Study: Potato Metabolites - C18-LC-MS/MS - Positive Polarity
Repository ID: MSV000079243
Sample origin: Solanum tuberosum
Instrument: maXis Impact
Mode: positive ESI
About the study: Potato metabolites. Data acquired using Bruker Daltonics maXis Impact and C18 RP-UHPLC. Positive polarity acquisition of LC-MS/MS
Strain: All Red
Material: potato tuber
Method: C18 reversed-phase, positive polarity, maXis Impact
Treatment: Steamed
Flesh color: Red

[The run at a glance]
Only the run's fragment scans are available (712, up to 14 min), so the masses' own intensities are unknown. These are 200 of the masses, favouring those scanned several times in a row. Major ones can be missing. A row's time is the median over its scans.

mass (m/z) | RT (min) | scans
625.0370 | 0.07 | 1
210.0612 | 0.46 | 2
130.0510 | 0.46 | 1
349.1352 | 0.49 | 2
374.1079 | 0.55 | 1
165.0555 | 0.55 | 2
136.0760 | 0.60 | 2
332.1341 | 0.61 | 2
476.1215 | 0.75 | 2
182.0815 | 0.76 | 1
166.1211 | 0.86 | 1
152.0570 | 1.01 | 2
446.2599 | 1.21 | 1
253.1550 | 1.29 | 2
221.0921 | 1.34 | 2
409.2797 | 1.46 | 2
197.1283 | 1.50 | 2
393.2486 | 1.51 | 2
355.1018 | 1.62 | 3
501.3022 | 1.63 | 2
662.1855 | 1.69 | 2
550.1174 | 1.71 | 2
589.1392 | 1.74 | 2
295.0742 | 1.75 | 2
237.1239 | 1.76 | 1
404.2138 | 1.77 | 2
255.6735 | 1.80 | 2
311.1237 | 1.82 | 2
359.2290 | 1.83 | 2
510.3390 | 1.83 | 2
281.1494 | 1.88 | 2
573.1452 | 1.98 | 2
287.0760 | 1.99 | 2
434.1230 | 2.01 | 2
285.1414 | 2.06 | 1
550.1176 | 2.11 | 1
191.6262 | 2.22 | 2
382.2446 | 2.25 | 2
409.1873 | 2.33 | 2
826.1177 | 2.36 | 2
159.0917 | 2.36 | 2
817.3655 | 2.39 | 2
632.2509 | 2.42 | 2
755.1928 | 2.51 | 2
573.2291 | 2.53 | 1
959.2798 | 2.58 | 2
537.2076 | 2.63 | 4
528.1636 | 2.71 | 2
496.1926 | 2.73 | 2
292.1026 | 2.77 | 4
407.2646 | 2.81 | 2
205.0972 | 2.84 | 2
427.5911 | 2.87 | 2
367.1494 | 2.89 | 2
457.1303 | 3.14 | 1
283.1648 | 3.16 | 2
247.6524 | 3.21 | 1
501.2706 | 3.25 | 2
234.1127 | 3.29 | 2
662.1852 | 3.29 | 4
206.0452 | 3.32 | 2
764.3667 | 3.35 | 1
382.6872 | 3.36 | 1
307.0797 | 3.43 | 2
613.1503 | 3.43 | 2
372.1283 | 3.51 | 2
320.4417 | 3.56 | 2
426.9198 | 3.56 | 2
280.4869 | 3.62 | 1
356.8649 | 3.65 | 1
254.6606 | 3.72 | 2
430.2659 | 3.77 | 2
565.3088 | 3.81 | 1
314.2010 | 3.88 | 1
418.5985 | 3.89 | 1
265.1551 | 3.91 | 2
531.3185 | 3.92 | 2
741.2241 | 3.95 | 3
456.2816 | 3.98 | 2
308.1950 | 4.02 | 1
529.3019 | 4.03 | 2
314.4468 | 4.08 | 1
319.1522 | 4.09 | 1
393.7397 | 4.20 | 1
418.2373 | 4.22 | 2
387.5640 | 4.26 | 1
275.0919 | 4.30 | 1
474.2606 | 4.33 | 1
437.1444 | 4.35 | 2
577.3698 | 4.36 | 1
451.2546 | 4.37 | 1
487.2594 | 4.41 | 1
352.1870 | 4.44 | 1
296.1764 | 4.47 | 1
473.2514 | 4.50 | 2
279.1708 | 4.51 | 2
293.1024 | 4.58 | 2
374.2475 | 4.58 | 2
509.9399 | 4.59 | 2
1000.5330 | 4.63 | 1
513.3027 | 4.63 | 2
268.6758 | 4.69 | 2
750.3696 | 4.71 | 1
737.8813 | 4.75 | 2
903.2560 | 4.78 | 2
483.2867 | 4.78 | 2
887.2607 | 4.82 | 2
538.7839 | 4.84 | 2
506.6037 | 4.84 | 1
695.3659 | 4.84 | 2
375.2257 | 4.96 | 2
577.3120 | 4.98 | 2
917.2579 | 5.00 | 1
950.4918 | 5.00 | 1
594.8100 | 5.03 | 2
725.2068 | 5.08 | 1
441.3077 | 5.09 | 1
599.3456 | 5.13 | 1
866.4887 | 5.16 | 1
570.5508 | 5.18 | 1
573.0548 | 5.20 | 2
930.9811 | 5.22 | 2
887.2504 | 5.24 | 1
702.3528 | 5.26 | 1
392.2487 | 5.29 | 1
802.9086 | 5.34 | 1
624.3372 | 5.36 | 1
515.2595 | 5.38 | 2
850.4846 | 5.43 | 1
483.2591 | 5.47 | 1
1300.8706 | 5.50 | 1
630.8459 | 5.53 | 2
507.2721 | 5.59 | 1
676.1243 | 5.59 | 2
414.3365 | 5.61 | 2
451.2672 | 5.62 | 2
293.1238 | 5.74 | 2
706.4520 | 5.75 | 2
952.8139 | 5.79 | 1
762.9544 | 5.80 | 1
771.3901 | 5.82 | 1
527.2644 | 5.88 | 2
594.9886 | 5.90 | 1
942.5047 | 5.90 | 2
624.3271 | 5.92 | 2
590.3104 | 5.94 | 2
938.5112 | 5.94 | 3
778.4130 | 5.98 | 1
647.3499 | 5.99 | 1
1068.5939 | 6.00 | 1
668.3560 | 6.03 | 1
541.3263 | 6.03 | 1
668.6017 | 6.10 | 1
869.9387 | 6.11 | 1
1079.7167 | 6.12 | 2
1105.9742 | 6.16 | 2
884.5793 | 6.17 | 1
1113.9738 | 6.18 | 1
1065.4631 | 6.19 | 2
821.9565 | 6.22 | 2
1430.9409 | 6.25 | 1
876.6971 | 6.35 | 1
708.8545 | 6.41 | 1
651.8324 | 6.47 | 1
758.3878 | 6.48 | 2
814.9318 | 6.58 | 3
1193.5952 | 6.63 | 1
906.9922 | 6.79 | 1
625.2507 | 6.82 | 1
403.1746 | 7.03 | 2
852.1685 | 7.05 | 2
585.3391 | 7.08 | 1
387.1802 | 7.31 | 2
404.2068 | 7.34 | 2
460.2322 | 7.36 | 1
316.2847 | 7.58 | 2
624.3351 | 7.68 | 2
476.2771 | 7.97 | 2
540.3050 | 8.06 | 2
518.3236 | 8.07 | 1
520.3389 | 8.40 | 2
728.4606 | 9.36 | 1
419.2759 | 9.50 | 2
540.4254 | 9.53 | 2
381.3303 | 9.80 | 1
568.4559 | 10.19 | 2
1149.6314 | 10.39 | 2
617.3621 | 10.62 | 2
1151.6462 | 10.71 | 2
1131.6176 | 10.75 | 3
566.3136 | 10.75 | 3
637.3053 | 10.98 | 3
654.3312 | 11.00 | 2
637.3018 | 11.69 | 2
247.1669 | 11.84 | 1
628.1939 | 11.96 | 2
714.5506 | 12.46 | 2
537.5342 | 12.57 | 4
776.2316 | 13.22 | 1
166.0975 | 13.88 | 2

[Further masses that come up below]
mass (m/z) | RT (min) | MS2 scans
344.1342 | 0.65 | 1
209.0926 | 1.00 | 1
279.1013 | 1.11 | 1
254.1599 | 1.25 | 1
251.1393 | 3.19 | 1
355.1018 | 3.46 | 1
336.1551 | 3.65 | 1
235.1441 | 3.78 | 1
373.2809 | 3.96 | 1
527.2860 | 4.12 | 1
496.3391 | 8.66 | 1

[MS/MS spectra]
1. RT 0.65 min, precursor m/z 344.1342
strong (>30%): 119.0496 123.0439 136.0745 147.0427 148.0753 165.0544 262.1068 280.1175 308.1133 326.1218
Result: [M+H]+ of C15H21NO8; probably N-Fructosyl tyrosine, O=C(O)C(Cc1ccc(O)cc1)NCC1(O)OC(CO)C(O)C1O or a near isomer. Confidence 0.80. Class: Carboxylic acids and derivatives.
Peak assignments: 326.1218 = C15H20NO7+ (loss of H2O); 308.1133 = C15H18NO6+ (loss of 2 H2O); 280.1175 = C14H18NO5+ (loss of CH2O2 + H2O); 262.1068 = C14H16NO4+; 165.0544 = C9H9O3+; 148.0753 = C9H10NO+; 147.0427 = C9H7O2+; 136.0745 = C8H10NO+; 123.0439 = C7H7O2+; 119.0496 = C8H7O+
Chance of each structure for C15H21NO8 [M+H]+: N-(1-deoxy-fructopyranos-1-yl)-tyrosine betaine, O=C(O)C(Cc1ccc(O)cc1)NCC1(O)OCC(O)C(O)C1O, p=16%; N-Fructosyl tyrosine, O=C(O)C(Cc1ccc(O)cc1)NCC1(O)OC(CO)C(O)C1O, p=16%; O=C(O)C(Cc1ccc(O)cc1)NCC(=O)C(O)C(O)C(O)CO, p=4%; other, p=64%

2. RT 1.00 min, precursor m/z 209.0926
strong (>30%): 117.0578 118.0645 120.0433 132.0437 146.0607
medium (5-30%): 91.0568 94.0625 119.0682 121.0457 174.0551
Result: Tentative: Kynurenine (C10H12N2O3, [M+H]+), Nc1ccccc1C(=O)CC(N)C(=O)O, or a close isomer. Belongs to Organooxygen compounds.
Peak assignments: 174.0551 = C10H8NO2+ (loss of H2O + NH3); 146.0607 = C9H8NO+ (loss of CH5NO2); 132.0437 = C8H6NO+ (loss of C2H7NO2); 120.0433 = C7H6NO+ (loss of C3H7NO2); 118.0645 = C8H8N+ (loss of C2H5NO3); 117.0578 = C8H7N+•

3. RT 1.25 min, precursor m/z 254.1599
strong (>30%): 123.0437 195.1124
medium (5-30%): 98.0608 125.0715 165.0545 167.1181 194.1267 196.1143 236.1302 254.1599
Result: Tentatively Verpacamide A, NC(N)=NCCCC1NC(=O)C2CCCN2C1=O or a related isomer (C11H19N5O2, [M+H]+). Confidence 0.61. Class: Carboxylic acids and derivatives.
Peak assignments: 254.1599 = C11H20N5O2+ (precursor); 195.1124 = C10H15N2O2+ (loss of CH5N3); 167.1181 = C9H15N2O+ (loss of C2H5N3O); 125.0715 = C6H9N2O+; 123.0437 = C7H7O2+; 98.0608 = C5H8NO+

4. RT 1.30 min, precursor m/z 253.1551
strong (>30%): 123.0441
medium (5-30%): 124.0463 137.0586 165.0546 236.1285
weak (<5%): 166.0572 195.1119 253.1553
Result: [M+H]+ of C13H20N2O3, probably N-(4-aminobutyl)-3-(3,4-dihydroxyphenyl)propanimidic acid, NCCCCNC(=O)CCc1ccc(O)c(O)c1. Confidence 0.73. Class: Phenols.
Peak assignments: 253.1553 = C13H21N2O3+ (precursor); 236.1285 = C13H18NO3+ (loss of NH3); 195.1119 = C10H15N2O2+ (loss of C3H6O); 165.0546 = C9H9O3+ (loss of C4H12N2); 137.0586 = C8H9O2+; 123.0441 = C7H7O2+
Chance of each structure for C13H20N2O3 [M+H]+: N-(4-aminobutyl)-3-(3,4-dihydroxyphenyl)propanimidic acid, NCCCCNC(=O)CCc1ccc(O)c(O)c1, p=73%; other, p=27%

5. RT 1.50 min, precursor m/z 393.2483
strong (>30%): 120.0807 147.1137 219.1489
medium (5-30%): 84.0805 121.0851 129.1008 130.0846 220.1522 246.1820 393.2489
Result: [M+H]+ of C20H32N4O4; probably phenylalanylvalyllysine, CC(C)C(NC(=O)C(N)Cc1ccccc1)C(=O)NC(CCCCN)C(=O)O or a near isomer. Confidence 0.73. Class: Polypeptides.
Peak assignments: 393.2489 = C20H33N4O4+ (precursor); 246.1820 = C11H24N3O3+; 219.1489 = C13H19N2O+; 147.1137 = C6H15N2O2+; 84.0805 = C5H10N+

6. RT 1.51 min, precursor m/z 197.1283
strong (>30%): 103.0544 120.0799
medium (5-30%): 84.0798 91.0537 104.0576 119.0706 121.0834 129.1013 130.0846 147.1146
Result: Tentatively Methyl l-phenylalaninate, COC(=O)C(N)Cc1ccccc1 or a related isomer (C10H13NO2, [M+NH4]+). Confidence 0.53.
Peak assignments: 103.0544 = C8H7+; 91.0537 = C7H7+; 84.0798 = C5H10N+
Chance of each structure for C10H13NO2 [M+NH4]+: Methyl l-phenylalaninate, COC(=O)C(N)Cc1ccccc1, p=41%; N-(2-hydroxy-2-phenylethyl)acetamide, CC(=O)NCC(O)c1ccccc1, p=4%; other, p=55%

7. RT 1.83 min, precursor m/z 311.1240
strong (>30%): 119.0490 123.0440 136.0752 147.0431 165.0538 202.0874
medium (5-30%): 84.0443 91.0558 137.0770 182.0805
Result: Formula C14H18N2O6, ion [M+H]+. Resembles Glutamyltyrosine (OC(=O)C(N)CCC(O)=NC(Cc1ccc(O)cc1)C(=O)O) but not peak for peak; possibly an isomer. Class: Organic acids and derivatives / Carboxylic acids and derivatives.
Peak assignments: 202.0874 = C12H12NO2+; 182.0805 = C9H12NO3+; 165.0538 = C9H9O3+; 147.0431 = C9H7O2+; 136.0752 = C8H10NO+; 123.0440 = C7H7O2+; 119.0490 = C8H7O+; 84.0443 = C4H6NO+

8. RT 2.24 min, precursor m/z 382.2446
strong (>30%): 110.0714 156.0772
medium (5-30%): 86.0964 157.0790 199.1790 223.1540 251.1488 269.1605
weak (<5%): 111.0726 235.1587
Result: Tentatively CCC(C)C(NC(=O)C(N)CC(C)C)C(=O)NC(Cc1cnc[nH]1)C(=O)O or a related isomer (C18H31N5O4, [M+H]+). Confidence 0.52. Class: Polypeptides.
Peak assignments: 269.1605 = C12H21N4O3+; 251.1488 = C12H19N4O2+; 223.1540 = C11H19N4O+; 156.0772 = C6H10N3O2+; 110.0714 = C5H8N3+; 86.0964 = C5H12N+

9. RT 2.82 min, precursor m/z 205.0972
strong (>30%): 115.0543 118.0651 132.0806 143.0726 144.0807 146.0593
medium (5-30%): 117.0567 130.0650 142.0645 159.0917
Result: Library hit: Tryptophan; C11H12N2O2; [M+H]+; NC(Cc1c[nH]c2ccccc12)C(=O)O. Compound class: Organoheterocyclic compounds / Indoles and derivatives.
Peak assignments: 159.0917 = C10H11N2+ tryptophan immonium; 146.0593 = C9H8NO+ (loss of C2H5NO); 144.0807 = C10H10N+ (loss of CH3NO2); 143.0726 = C10H9N+•; 142.0645 = C10H8N+ (loss of CH5NO2); 132.0806 = C9H10N+ (loss of C2H3NO2); 130.0650 = C9H8N+ indolylmethyl (quinolinium); 118.0651 = C8H8N+ (loss of C3H5NO2); 117.0567 = C8H7N+•; 115.0543 = C9H7+ (loss of C2H6N2O2)

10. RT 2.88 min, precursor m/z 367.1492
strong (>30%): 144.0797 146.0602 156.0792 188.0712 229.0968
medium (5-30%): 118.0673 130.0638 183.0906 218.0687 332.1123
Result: [M+H]+ of C17H22N2O7. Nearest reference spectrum 1-beta-D-Glucopyranosyl-L-tryptophan, NC(Cc1cn(C2OC(CO)C(O)C(O)C2O)c2ccccc12)C(=O)O; the fit is partial, so an isomer is as likely. (Nucleosides, nucleotides, and analogues > Nucleoside and nucleotide analogues).
Peak assignments: 332.1123 = C17H18NO6+ (loss of H2O + NH3); 229.0968 = C13H13N2O2+; 218.0687 = C11H10N2O3+•; 188.0712 = C11H10NO2+; 183.0906 = C12H11N2+; 146.0602 = C9H8NO+; 144.0797 = C10H10N+; 130.0638 = C9H8N+

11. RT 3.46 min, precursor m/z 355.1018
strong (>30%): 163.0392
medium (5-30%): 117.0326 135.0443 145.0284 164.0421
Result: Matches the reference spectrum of Chlorogenic Acid. Formula C16H18O9, ion [M+H]+, structure Oc1cc(C=CC(=O)OC2CC(O)(C(=O)O)CC(O)C2O)ccc1O. Ambiguous: Cryptochlorogenic acid (O=C(C=Cc1ccc(O)c(O)c1)OC1C(O)CC(O)(C(=O)O)CC1O) fits too. (Organic oxygen compounds / Organooxygen compounds).
Peak assignments: 163.0392 = C9H7O3+; 145.0284 = C9H5O2+; 135.0443 = C8H7O2+; 117.0326 = C8H5O+

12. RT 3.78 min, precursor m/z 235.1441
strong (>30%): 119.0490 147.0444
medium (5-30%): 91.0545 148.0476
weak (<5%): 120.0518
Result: [M+H]+ of Coumaroyl putrescin (C13H18N2O2); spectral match. NCCCCNC(=O)C=Cc1ccc(O)cc1. Class: Phenylpropanoids and polyketides > Cinnamic acids and derivatives.
Peak assignments: 147.0444 = C9H7O2+ coumaroyl acylium; 119.0490 = C8H7O+; 91.0545 = C7H7+ benzyl/tropylium

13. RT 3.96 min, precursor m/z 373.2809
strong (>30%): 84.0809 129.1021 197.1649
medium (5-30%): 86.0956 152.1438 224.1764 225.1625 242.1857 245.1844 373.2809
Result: Tentatively Leu-Lys-Leu, CC(C)CC(N)C(=O)NC(CCCCN)C(=O)NC(CC(C)C)C(=O)O or a related isomer (C18H36N4O4, [M+H]+). Confidence 0.52. Class: Polypeptides.
Peak assignments: 373.2809 = C18H37N4O4+ (precursor); 245.1844 = C12H25N2O3+; 242.1857 = C12H24N3O2+; 224.1764 = C12H22N3O+; 197.1649 = C11H21N2O+; 152.1438 = C10H18N+; 86.0956 = C5H12N+; 84.0809 = C5H10N+

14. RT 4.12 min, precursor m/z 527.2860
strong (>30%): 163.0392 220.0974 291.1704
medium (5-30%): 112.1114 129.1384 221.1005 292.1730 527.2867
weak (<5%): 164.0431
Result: Tentatively O=C(C=Cc1ccc(O)c(O)c1)NCCCNCCCCNCCCNC(=O)C=Cc1ccc(O)c(O)c1 (C28H38N4O6, [M+H]+). Confidence 0.64. Class: Cinnamic acids and derivatives.
Peak assignments: 527.2867 = C28H39N4O6+ (precursor); 291.1704 = C16H23N2O3+; 220.0974 = C12H14NO3+; 163.0392 = C9H7O3+; 129.1384 = C7H17N2+; 112.1114 = C7H14N+
Chance of each structure for C28H38N4O6 [M+H]+: O=C(C=Cc1ccc(O)c(O)c1)NCCCNCCCCNCCCNC(=O)C=Cc1ccc(O)c(O)c1, p=64%; NCCCNCCCCN(CCCNC(=O)C=Cc1ccc(O)c(O)c1)C(=O)C=Cc1ccc(O)c(O)c1, p=4%; NCCCN(CCCCN(CCCN)C(=O)C=Cc1ccc(O)c(O)c1)C(=O)C=Cc1ccc(O)c(O)c1, p=4%; other, p=28%

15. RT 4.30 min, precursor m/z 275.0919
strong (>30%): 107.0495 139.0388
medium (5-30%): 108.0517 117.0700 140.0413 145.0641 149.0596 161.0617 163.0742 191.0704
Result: [M+H]+ of C15H14O5. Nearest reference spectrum Afzelechin, Oc1ccc(C2Oc3cc(O)cc(O)c3CC2O)cc1; the fit is partial, so an isomer is as likely. Belongs to Phenylpropanoids and polyketides > Flavonoids.
Peak assignments: 191.0704 = C11H11O3+ (loss of C4H4O2); 163.0742 = C10H11O2+; 149.0596 = C9H9O2+; 145.0641 = C10H9O+; 139.0388 = C7H7O3+; 117.0700 = C9H9+; 107.0495 = C7H7O+

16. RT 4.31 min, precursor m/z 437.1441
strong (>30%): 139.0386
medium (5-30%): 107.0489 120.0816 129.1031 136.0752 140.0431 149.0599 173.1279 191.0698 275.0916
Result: Level 3: C21H24O10 | [M+H]+ | OCC1OC(Oc2cc(O)c3c(c2)OC(c2ccc(O)cc2)C(O)C3)C(O)C(O)C1O or isomer. Class: Phenylpropanoids and polyketides / Flavonoids.
Peak assignments: 275.0916 = C15H15O5+; 191.0698 = C11H11O3+; 149.0599 = C9H9O2+; 139.0386 = C7H7O3+; 107.0489 = C7H7O+

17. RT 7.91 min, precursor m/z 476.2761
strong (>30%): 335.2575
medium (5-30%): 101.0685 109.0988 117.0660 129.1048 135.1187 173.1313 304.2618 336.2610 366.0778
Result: [M+H]+ of LPE 18:3, C23H42NO7P (rule-based lipid annotation). Double-bond position and branching are not determined.
Peak assignments: 335.2575 = C21H35O3+; 304.2618 = C20H34NO+; 173.1313 = C13H17+

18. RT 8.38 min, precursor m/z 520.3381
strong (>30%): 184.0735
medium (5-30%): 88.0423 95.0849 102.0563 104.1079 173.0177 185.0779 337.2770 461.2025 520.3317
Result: lysophosphatidylcholine; LPC 18:2; C26H50NO7P; [M+H]+.
Peak assignments: 337.2770 = C24H35N+•; 184.0735 = C5H15NO4P+; 104.1079 = C5H14NO+; 95.0849 = C7H11+

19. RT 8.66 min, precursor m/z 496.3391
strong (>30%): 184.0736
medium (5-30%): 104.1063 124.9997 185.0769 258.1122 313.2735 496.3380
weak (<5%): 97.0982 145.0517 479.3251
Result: lysophosphatidylcholine; LPC 16:0; C24H50NO7P; [M+H]+.
Peak assignments: 496.3380 = C24H51NO7P+ (precursor); 313.2735 = C19H37O3+; 184.0736 = C5H15NO4P+; 124.9997 = C2H6O4P+; 104.1063 = C5H14NO+

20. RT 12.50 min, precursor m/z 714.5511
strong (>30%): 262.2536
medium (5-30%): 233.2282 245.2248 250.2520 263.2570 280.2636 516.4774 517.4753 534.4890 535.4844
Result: A weak lead: HexCer 34:2;O3, C40H75NO9, [M+H]+. Confidence 0.52.
Peak assignments: 535.4844 = C38H63O+; 534.4890 = C34H64NO3+; 517.4753 = C38H61+; 516.4774 = C34H62NO2+; 280.2636 = C18H34NO+; 262.2536 = C18H32N+; 250.2520 = C17H32N+; 245.2248 = C18H29+

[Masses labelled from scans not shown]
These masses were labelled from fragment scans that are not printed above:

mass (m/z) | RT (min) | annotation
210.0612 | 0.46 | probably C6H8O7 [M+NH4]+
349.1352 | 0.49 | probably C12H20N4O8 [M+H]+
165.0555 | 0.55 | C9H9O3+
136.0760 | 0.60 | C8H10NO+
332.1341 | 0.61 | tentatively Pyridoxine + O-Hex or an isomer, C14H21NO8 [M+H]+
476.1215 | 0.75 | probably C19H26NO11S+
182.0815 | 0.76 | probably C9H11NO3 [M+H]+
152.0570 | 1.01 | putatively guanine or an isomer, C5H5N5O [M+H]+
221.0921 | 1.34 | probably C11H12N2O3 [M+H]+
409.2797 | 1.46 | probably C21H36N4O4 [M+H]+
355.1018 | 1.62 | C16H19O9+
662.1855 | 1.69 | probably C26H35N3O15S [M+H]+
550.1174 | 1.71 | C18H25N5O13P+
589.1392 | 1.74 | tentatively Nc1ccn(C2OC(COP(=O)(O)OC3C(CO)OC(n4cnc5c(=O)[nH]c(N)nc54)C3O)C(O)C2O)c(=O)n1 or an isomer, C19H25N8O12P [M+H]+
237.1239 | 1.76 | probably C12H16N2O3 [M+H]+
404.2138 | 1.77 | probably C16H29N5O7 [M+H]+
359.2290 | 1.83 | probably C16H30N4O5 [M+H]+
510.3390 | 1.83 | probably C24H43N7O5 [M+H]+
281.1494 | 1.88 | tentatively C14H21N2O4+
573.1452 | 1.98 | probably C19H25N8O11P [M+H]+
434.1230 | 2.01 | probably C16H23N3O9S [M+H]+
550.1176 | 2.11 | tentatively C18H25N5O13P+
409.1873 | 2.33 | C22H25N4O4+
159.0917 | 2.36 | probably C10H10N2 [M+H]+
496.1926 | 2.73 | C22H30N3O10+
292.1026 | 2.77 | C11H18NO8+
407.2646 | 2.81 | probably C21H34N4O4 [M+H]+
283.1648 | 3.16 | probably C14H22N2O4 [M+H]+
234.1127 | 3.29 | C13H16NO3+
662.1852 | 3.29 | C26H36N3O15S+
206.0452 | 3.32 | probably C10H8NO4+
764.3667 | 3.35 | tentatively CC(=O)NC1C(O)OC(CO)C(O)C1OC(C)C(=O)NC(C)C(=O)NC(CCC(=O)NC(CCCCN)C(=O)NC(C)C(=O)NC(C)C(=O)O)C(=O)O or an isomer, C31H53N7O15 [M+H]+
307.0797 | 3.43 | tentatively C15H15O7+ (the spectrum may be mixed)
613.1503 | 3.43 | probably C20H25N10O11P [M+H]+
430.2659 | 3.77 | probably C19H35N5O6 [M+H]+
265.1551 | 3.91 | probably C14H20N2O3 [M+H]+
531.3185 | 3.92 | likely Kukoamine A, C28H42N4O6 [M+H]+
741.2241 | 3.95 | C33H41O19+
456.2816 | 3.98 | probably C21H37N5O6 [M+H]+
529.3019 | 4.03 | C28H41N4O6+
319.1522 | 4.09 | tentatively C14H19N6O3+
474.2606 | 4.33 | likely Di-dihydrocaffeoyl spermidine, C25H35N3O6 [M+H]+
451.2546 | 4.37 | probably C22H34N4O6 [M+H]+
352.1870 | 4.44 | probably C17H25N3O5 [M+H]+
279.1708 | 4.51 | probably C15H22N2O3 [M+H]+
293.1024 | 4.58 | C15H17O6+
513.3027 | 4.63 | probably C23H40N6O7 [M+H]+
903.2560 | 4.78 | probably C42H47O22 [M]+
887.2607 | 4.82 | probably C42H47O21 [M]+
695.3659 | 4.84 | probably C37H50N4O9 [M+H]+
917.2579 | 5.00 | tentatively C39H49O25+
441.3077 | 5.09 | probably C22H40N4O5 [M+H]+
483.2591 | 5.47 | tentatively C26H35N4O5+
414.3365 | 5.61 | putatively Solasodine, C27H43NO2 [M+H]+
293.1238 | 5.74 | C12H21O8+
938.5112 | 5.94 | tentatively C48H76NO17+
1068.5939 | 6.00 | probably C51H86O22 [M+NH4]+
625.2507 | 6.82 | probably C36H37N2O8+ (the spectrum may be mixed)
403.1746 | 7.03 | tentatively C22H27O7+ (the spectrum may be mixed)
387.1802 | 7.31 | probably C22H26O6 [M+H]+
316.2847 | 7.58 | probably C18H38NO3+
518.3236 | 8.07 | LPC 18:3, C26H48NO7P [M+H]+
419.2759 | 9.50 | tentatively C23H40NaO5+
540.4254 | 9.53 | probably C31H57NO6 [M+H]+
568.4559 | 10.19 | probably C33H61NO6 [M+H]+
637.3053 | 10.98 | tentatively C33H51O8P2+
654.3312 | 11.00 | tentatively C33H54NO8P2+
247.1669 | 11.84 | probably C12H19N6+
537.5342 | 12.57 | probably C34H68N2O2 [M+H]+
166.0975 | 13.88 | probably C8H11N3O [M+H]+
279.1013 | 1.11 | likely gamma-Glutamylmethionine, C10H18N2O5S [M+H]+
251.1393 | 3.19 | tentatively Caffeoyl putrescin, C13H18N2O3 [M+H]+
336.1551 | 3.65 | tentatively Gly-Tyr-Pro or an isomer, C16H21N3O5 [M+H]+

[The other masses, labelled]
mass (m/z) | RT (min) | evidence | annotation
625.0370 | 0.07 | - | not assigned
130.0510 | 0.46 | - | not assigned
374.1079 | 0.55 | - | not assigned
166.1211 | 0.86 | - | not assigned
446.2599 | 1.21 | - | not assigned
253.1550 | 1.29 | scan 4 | likely N-(4-aminobutyl)-3-(3,4-dihydroxyphenyl)propanimidic acid, C13H20N2O3 [M+H]+
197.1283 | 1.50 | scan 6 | tentatively Methyl l-phenylalaninate or an isomer, C10H13NO2 [M+NH4]+
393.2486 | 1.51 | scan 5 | likely phenylalanylvalyllysine or an isomer, C20H32N4O4 [M+H]+
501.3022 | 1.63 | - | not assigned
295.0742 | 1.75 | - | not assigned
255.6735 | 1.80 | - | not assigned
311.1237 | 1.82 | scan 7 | tentatively Glutamyltyrosine or an isomer, C14H18N2O6 [M+H]+
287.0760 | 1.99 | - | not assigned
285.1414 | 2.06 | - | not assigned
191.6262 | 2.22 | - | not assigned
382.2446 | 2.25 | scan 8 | tentatively CCC(C)C(NC(=O)C(N)CC(C)C)C(=O)NC(Cc1cnc[nH]1)C(=O)O or an isomer, C18H31N5O4 [M+H]+
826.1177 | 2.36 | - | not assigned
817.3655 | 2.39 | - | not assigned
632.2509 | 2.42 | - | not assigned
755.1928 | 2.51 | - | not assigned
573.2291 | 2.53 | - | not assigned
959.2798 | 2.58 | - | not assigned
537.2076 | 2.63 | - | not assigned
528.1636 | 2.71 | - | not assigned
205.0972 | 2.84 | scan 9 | putatively Tryptophan, C11H12N2O2 [M+H]+
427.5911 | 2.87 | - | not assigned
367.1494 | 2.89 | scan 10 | tentatively 1-beta-D-Glucopyranosyl-L-tryptophan or an isomer, C17H22N2O7 [M+H]+
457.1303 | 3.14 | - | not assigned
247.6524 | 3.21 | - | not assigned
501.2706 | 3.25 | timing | probably [2M+H]+ of the molecule that gives 251.1393 (tentatively Caffeoyl putrescin)
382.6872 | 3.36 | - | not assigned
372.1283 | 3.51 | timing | probably [M+NH4]+ of the molecule that gives 355.1018 (putatively Chlorogenic Acid or an isomer)
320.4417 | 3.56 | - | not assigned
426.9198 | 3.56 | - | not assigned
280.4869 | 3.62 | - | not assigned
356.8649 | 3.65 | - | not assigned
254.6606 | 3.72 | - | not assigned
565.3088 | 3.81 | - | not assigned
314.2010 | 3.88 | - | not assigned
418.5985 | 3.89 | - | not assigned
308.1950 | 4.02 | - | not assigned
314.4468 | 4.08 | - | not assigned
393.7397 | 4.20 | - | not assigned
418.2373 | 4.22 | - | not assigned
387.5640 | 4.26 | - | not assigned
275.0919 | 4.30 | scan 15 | tentatively Afzelechin or an isomer, C15H14O5 [M+H]+
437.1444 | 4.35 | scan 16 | tentatively OCC1OC(Oc2cc(O)c3c(c2)OC(c2ccc(O)cc2)C(O)C3)C(O)C(O)C1O or an isomer, C21H24O10 [M+H]+
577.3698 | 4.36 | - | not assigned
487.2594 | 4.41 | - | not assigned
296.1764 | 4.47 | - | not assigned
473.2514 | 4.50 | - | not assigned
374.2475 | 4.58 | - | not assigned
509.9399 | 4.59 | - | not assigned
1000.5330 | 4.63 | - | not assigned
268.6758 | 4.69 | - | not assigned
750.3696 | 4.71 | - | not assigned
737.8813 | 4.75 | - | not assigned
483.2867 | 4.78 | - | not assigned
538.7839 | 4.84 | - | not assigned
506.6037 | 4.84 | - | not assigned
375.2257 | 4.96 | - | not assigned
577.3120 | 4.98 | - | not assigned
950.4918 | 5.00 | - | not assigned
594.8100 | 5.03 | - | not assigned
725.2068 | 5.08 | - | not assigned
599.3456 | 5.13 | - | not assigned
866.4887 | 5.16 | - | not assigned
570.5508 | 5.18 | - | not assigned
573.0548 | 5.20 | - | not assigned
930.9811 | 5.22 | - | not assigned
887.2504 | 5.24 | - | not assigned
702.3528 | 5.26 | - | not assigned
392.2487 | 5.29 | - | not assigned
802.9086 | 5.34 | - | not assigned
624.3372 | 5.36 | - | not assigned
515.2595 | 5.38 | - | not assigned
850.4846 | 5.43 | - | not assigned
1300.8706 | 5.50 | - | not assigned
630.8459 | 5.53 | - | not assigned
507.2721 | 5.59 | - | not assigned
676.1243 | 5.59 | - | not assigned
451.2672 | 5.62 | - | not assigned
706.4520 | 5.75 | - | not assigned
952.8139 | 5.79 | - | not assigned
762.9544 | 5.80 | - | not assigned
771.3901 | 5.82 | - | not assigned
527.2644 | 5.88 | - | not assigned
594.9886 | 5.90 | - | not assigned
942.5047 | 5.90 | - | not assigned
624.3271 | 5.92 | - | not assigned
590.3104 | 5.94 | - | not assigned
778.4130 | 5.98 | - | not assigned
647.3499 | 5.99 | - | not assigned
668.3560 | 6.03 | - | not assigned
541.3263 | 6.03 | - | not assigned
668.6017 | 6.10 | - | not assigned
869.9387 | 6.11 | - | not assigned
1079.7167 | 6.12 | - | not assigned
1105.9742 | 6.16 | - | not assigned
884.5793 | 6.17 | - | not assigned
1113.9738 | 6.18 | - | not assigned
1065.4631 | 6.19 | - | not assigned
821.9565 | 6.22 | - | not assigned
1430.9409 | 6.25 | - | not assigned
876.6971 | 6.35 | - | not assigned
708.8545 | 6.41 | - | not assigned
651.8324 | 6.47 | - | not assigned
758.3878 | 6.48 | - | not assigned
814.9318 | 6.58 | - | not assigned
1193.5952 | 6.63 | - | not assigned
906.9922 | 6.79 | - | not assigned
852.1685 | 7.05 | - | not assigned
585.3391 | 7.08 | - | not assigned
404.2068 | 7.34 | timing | probably [M+NH4]+ of the molecule that gives 387.1802 (C22H26O6)
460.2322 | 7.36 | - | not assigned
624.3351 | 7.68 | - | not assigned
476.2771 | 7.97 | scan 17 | LPE 18:3, C23H42NO7P [M+H]+
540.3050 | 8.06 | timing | probably [M+Na]+ of the molecule that gives 518.3236 (LPC 18:3)
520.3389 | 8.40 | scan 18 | LPC 18:2, C26H50NO7P [M+H]+
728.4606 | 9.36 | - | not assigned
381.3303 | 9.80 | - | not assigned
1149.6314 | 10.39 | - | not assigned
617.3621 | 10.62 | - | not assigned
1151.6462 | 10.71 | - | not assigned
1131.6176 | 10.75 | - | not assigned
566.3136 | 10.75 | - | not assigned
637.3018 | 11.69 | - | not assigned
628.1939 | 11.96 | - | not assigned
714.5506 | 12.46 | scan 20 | tentatively HexCer 34:2;O3, C40H75NO9 [M+H]+
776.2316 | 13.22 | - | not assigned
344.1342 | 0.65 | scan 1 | likely N-Fructosyl tyrosine or an isomer, C15H21NO8 [M+H]+
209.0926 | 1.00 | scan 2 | tentatively Kynurenine or an isomer, C10H12N2O3 [M+H]+
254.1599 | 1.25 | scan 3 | tentatively Verpacamide A or an isomer, C11H19N5O2 [M+H]+
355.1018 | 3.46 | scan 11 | putatively Chlorogenic Acid or an isomer, C16H18O9 [M+H]+
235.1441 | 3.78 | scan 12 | putatively Coumaroyl putrescin, C13H18N2O2 [M+H]+
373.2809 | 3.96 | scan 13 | tentatively Leu-Lys-Leu or an isomer, C18H36N4O4 [M+H]+
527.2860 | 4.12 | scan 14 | tentatively O=C(C=Cc1ccc(O)c(O)c1)NCCCNCCCCNCCCNC(=O)C=Cc1ccc(O)c(O)c1, C28H38N4O6 [M+H]+
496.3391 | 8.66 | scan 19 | LPC 16:0, C24H50NO7P [M+H]+

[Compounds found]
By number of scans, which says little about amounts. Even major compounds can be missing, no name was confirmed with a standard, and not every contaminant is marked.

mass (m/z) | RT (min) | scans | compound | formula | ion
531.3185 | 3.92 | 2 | likely Kukoamine A | C28H42N4O6 | [M+H]+
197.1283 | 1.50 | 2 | tentatively Methyl l-phenylalaninate or an isomer | C10H13NO2 | [M+NH4]+
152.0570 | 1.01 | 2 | putatively guanine or an isomer | C5H5N5O | [M+H]+
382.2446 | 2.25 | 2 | tentatively CCC(C)C(NC(=O)C(N)CC(C)C)C(=O)NC(Cc1cnc[nH]1)C(=O)O or an isomer | C18H31N5O4 | [M+H]+
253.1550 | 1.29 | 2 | likely N-(4-aminobutyl)-3-(3,4-dihydroxyphenyl)propanimidic acid | C13H20N2O3 | [M+H]+
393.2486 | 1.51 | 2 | likely phenylalanylvalyllysine or an isomer | C20H32N4O4 | [M+H]+
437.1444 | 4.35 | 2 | tentatively OCC1OC(Oc2cc(O)c3c(c2)OC(c2ccc(O)cc2)C(O)C3)C(O)C(O)C1O or an isomer | C21H24O10 | [M+H]+
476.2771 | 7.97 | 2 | LPE 18:3 | C23H42NO7P | [M+H]+
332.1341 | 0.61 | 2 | tentatively Pyridoxine + O-Hex or an isomer | C14H21NO8 | [M+H]+
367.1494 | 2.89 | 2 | tentatively 1-beta-D-Glucopyranosyl-L-tryptophan or an isomer | C17H22N2O7 | [M+H]+
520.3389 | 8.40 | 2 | LPC 18:2 | C26H50NO7P | [M+H]+
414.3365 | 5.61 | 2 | putatively Solasodine | C27H43NO2 | [M+H]+
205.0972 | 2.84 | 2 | putatively Tryptophan | C11H12N2O2 | [M+H]+
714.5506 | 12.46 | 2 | tentatively HexCer 34:2;O3 | C40H75NO9 | [M+H]+
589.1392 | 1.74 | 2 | tentatively Nc1ccn(C2OC(COP(=O)(O)OC3C(CO)OC(n4cnc5c(=O)[nH]c(N)nc54)C3O)C(O)C2O)c(=O)n1 or an isomer | C19H25N8O12P | [M+H]+
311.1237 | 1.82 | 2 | tentatively Glutamyltyrosine or an isomer | C14H18N2O6 | [M+H]+
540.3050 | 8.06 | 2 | LPC 18:3 | C26H48NO7P | probably [M+Na]+
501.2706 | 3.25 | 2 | tentatively Caffeoyl putrescin | C13H18N2O3 | probably [2M+H]+
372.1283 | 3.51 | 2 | putatively Chlorogenic Acid or an isomer | C16H18O9 | probably [M+NH4]+
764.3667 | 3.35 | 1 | tentatively CC(=O)NC1C(O)OC(CO)C(O)C1OC(C)C(=O)NC(C)C(=O)NC(CCC(=O)NC(CCCCN)C(=O)NC(C)C(=O)NC(C)C(=O)O)C(=O)O or an isomer | C31H53N7O15 | [M+H]+
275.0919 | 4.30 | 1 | tentatively Afzelechin or an isomer | C15H14O5 | [M+H]+
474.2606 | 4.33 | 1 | likely Di-dihydrocaffeoyl spermidine | C25H35N3O6 | [M+H]+
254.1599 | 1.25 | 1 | tentatively Verpacamide A or an isomer | C11H19N5O2 | [M+H]+
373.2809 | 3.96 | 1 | tentatively Leu-Lys-Leu or an isomer | C18H36N4O4 | [M+H]+
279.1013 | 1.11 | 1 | likely gamma-Glutamylmethionine | C10H18N2O5S | [M+H]+
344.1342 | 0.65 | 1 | likely N-Fructosyl tyrosine or an isomer | C15H21NO8 | [M+H]+
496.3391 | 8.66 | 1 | LPC 16:0 | C24H50NO7P | [M+H]+
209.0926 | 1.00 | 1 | tentatively Kynurenine or an isomer | C10H12N2O3 | [M+H]+
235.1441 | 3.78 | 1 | putatively Coumaroyl putrescin | C13H18N2O2 | [M+H]+
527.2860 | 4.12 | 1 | tentatively O=C(C=Cc1ccc(O)c(O)c1)NCCCNCCCCNCCCNC(=O)C=Cc1ccc(O)c(O)c1 | C28H38N4O6 | [M+H]+
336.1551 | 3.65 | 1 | tentatively Gly-Tyr-Pro or an isomer | C16H21N3O5 | [M+H]+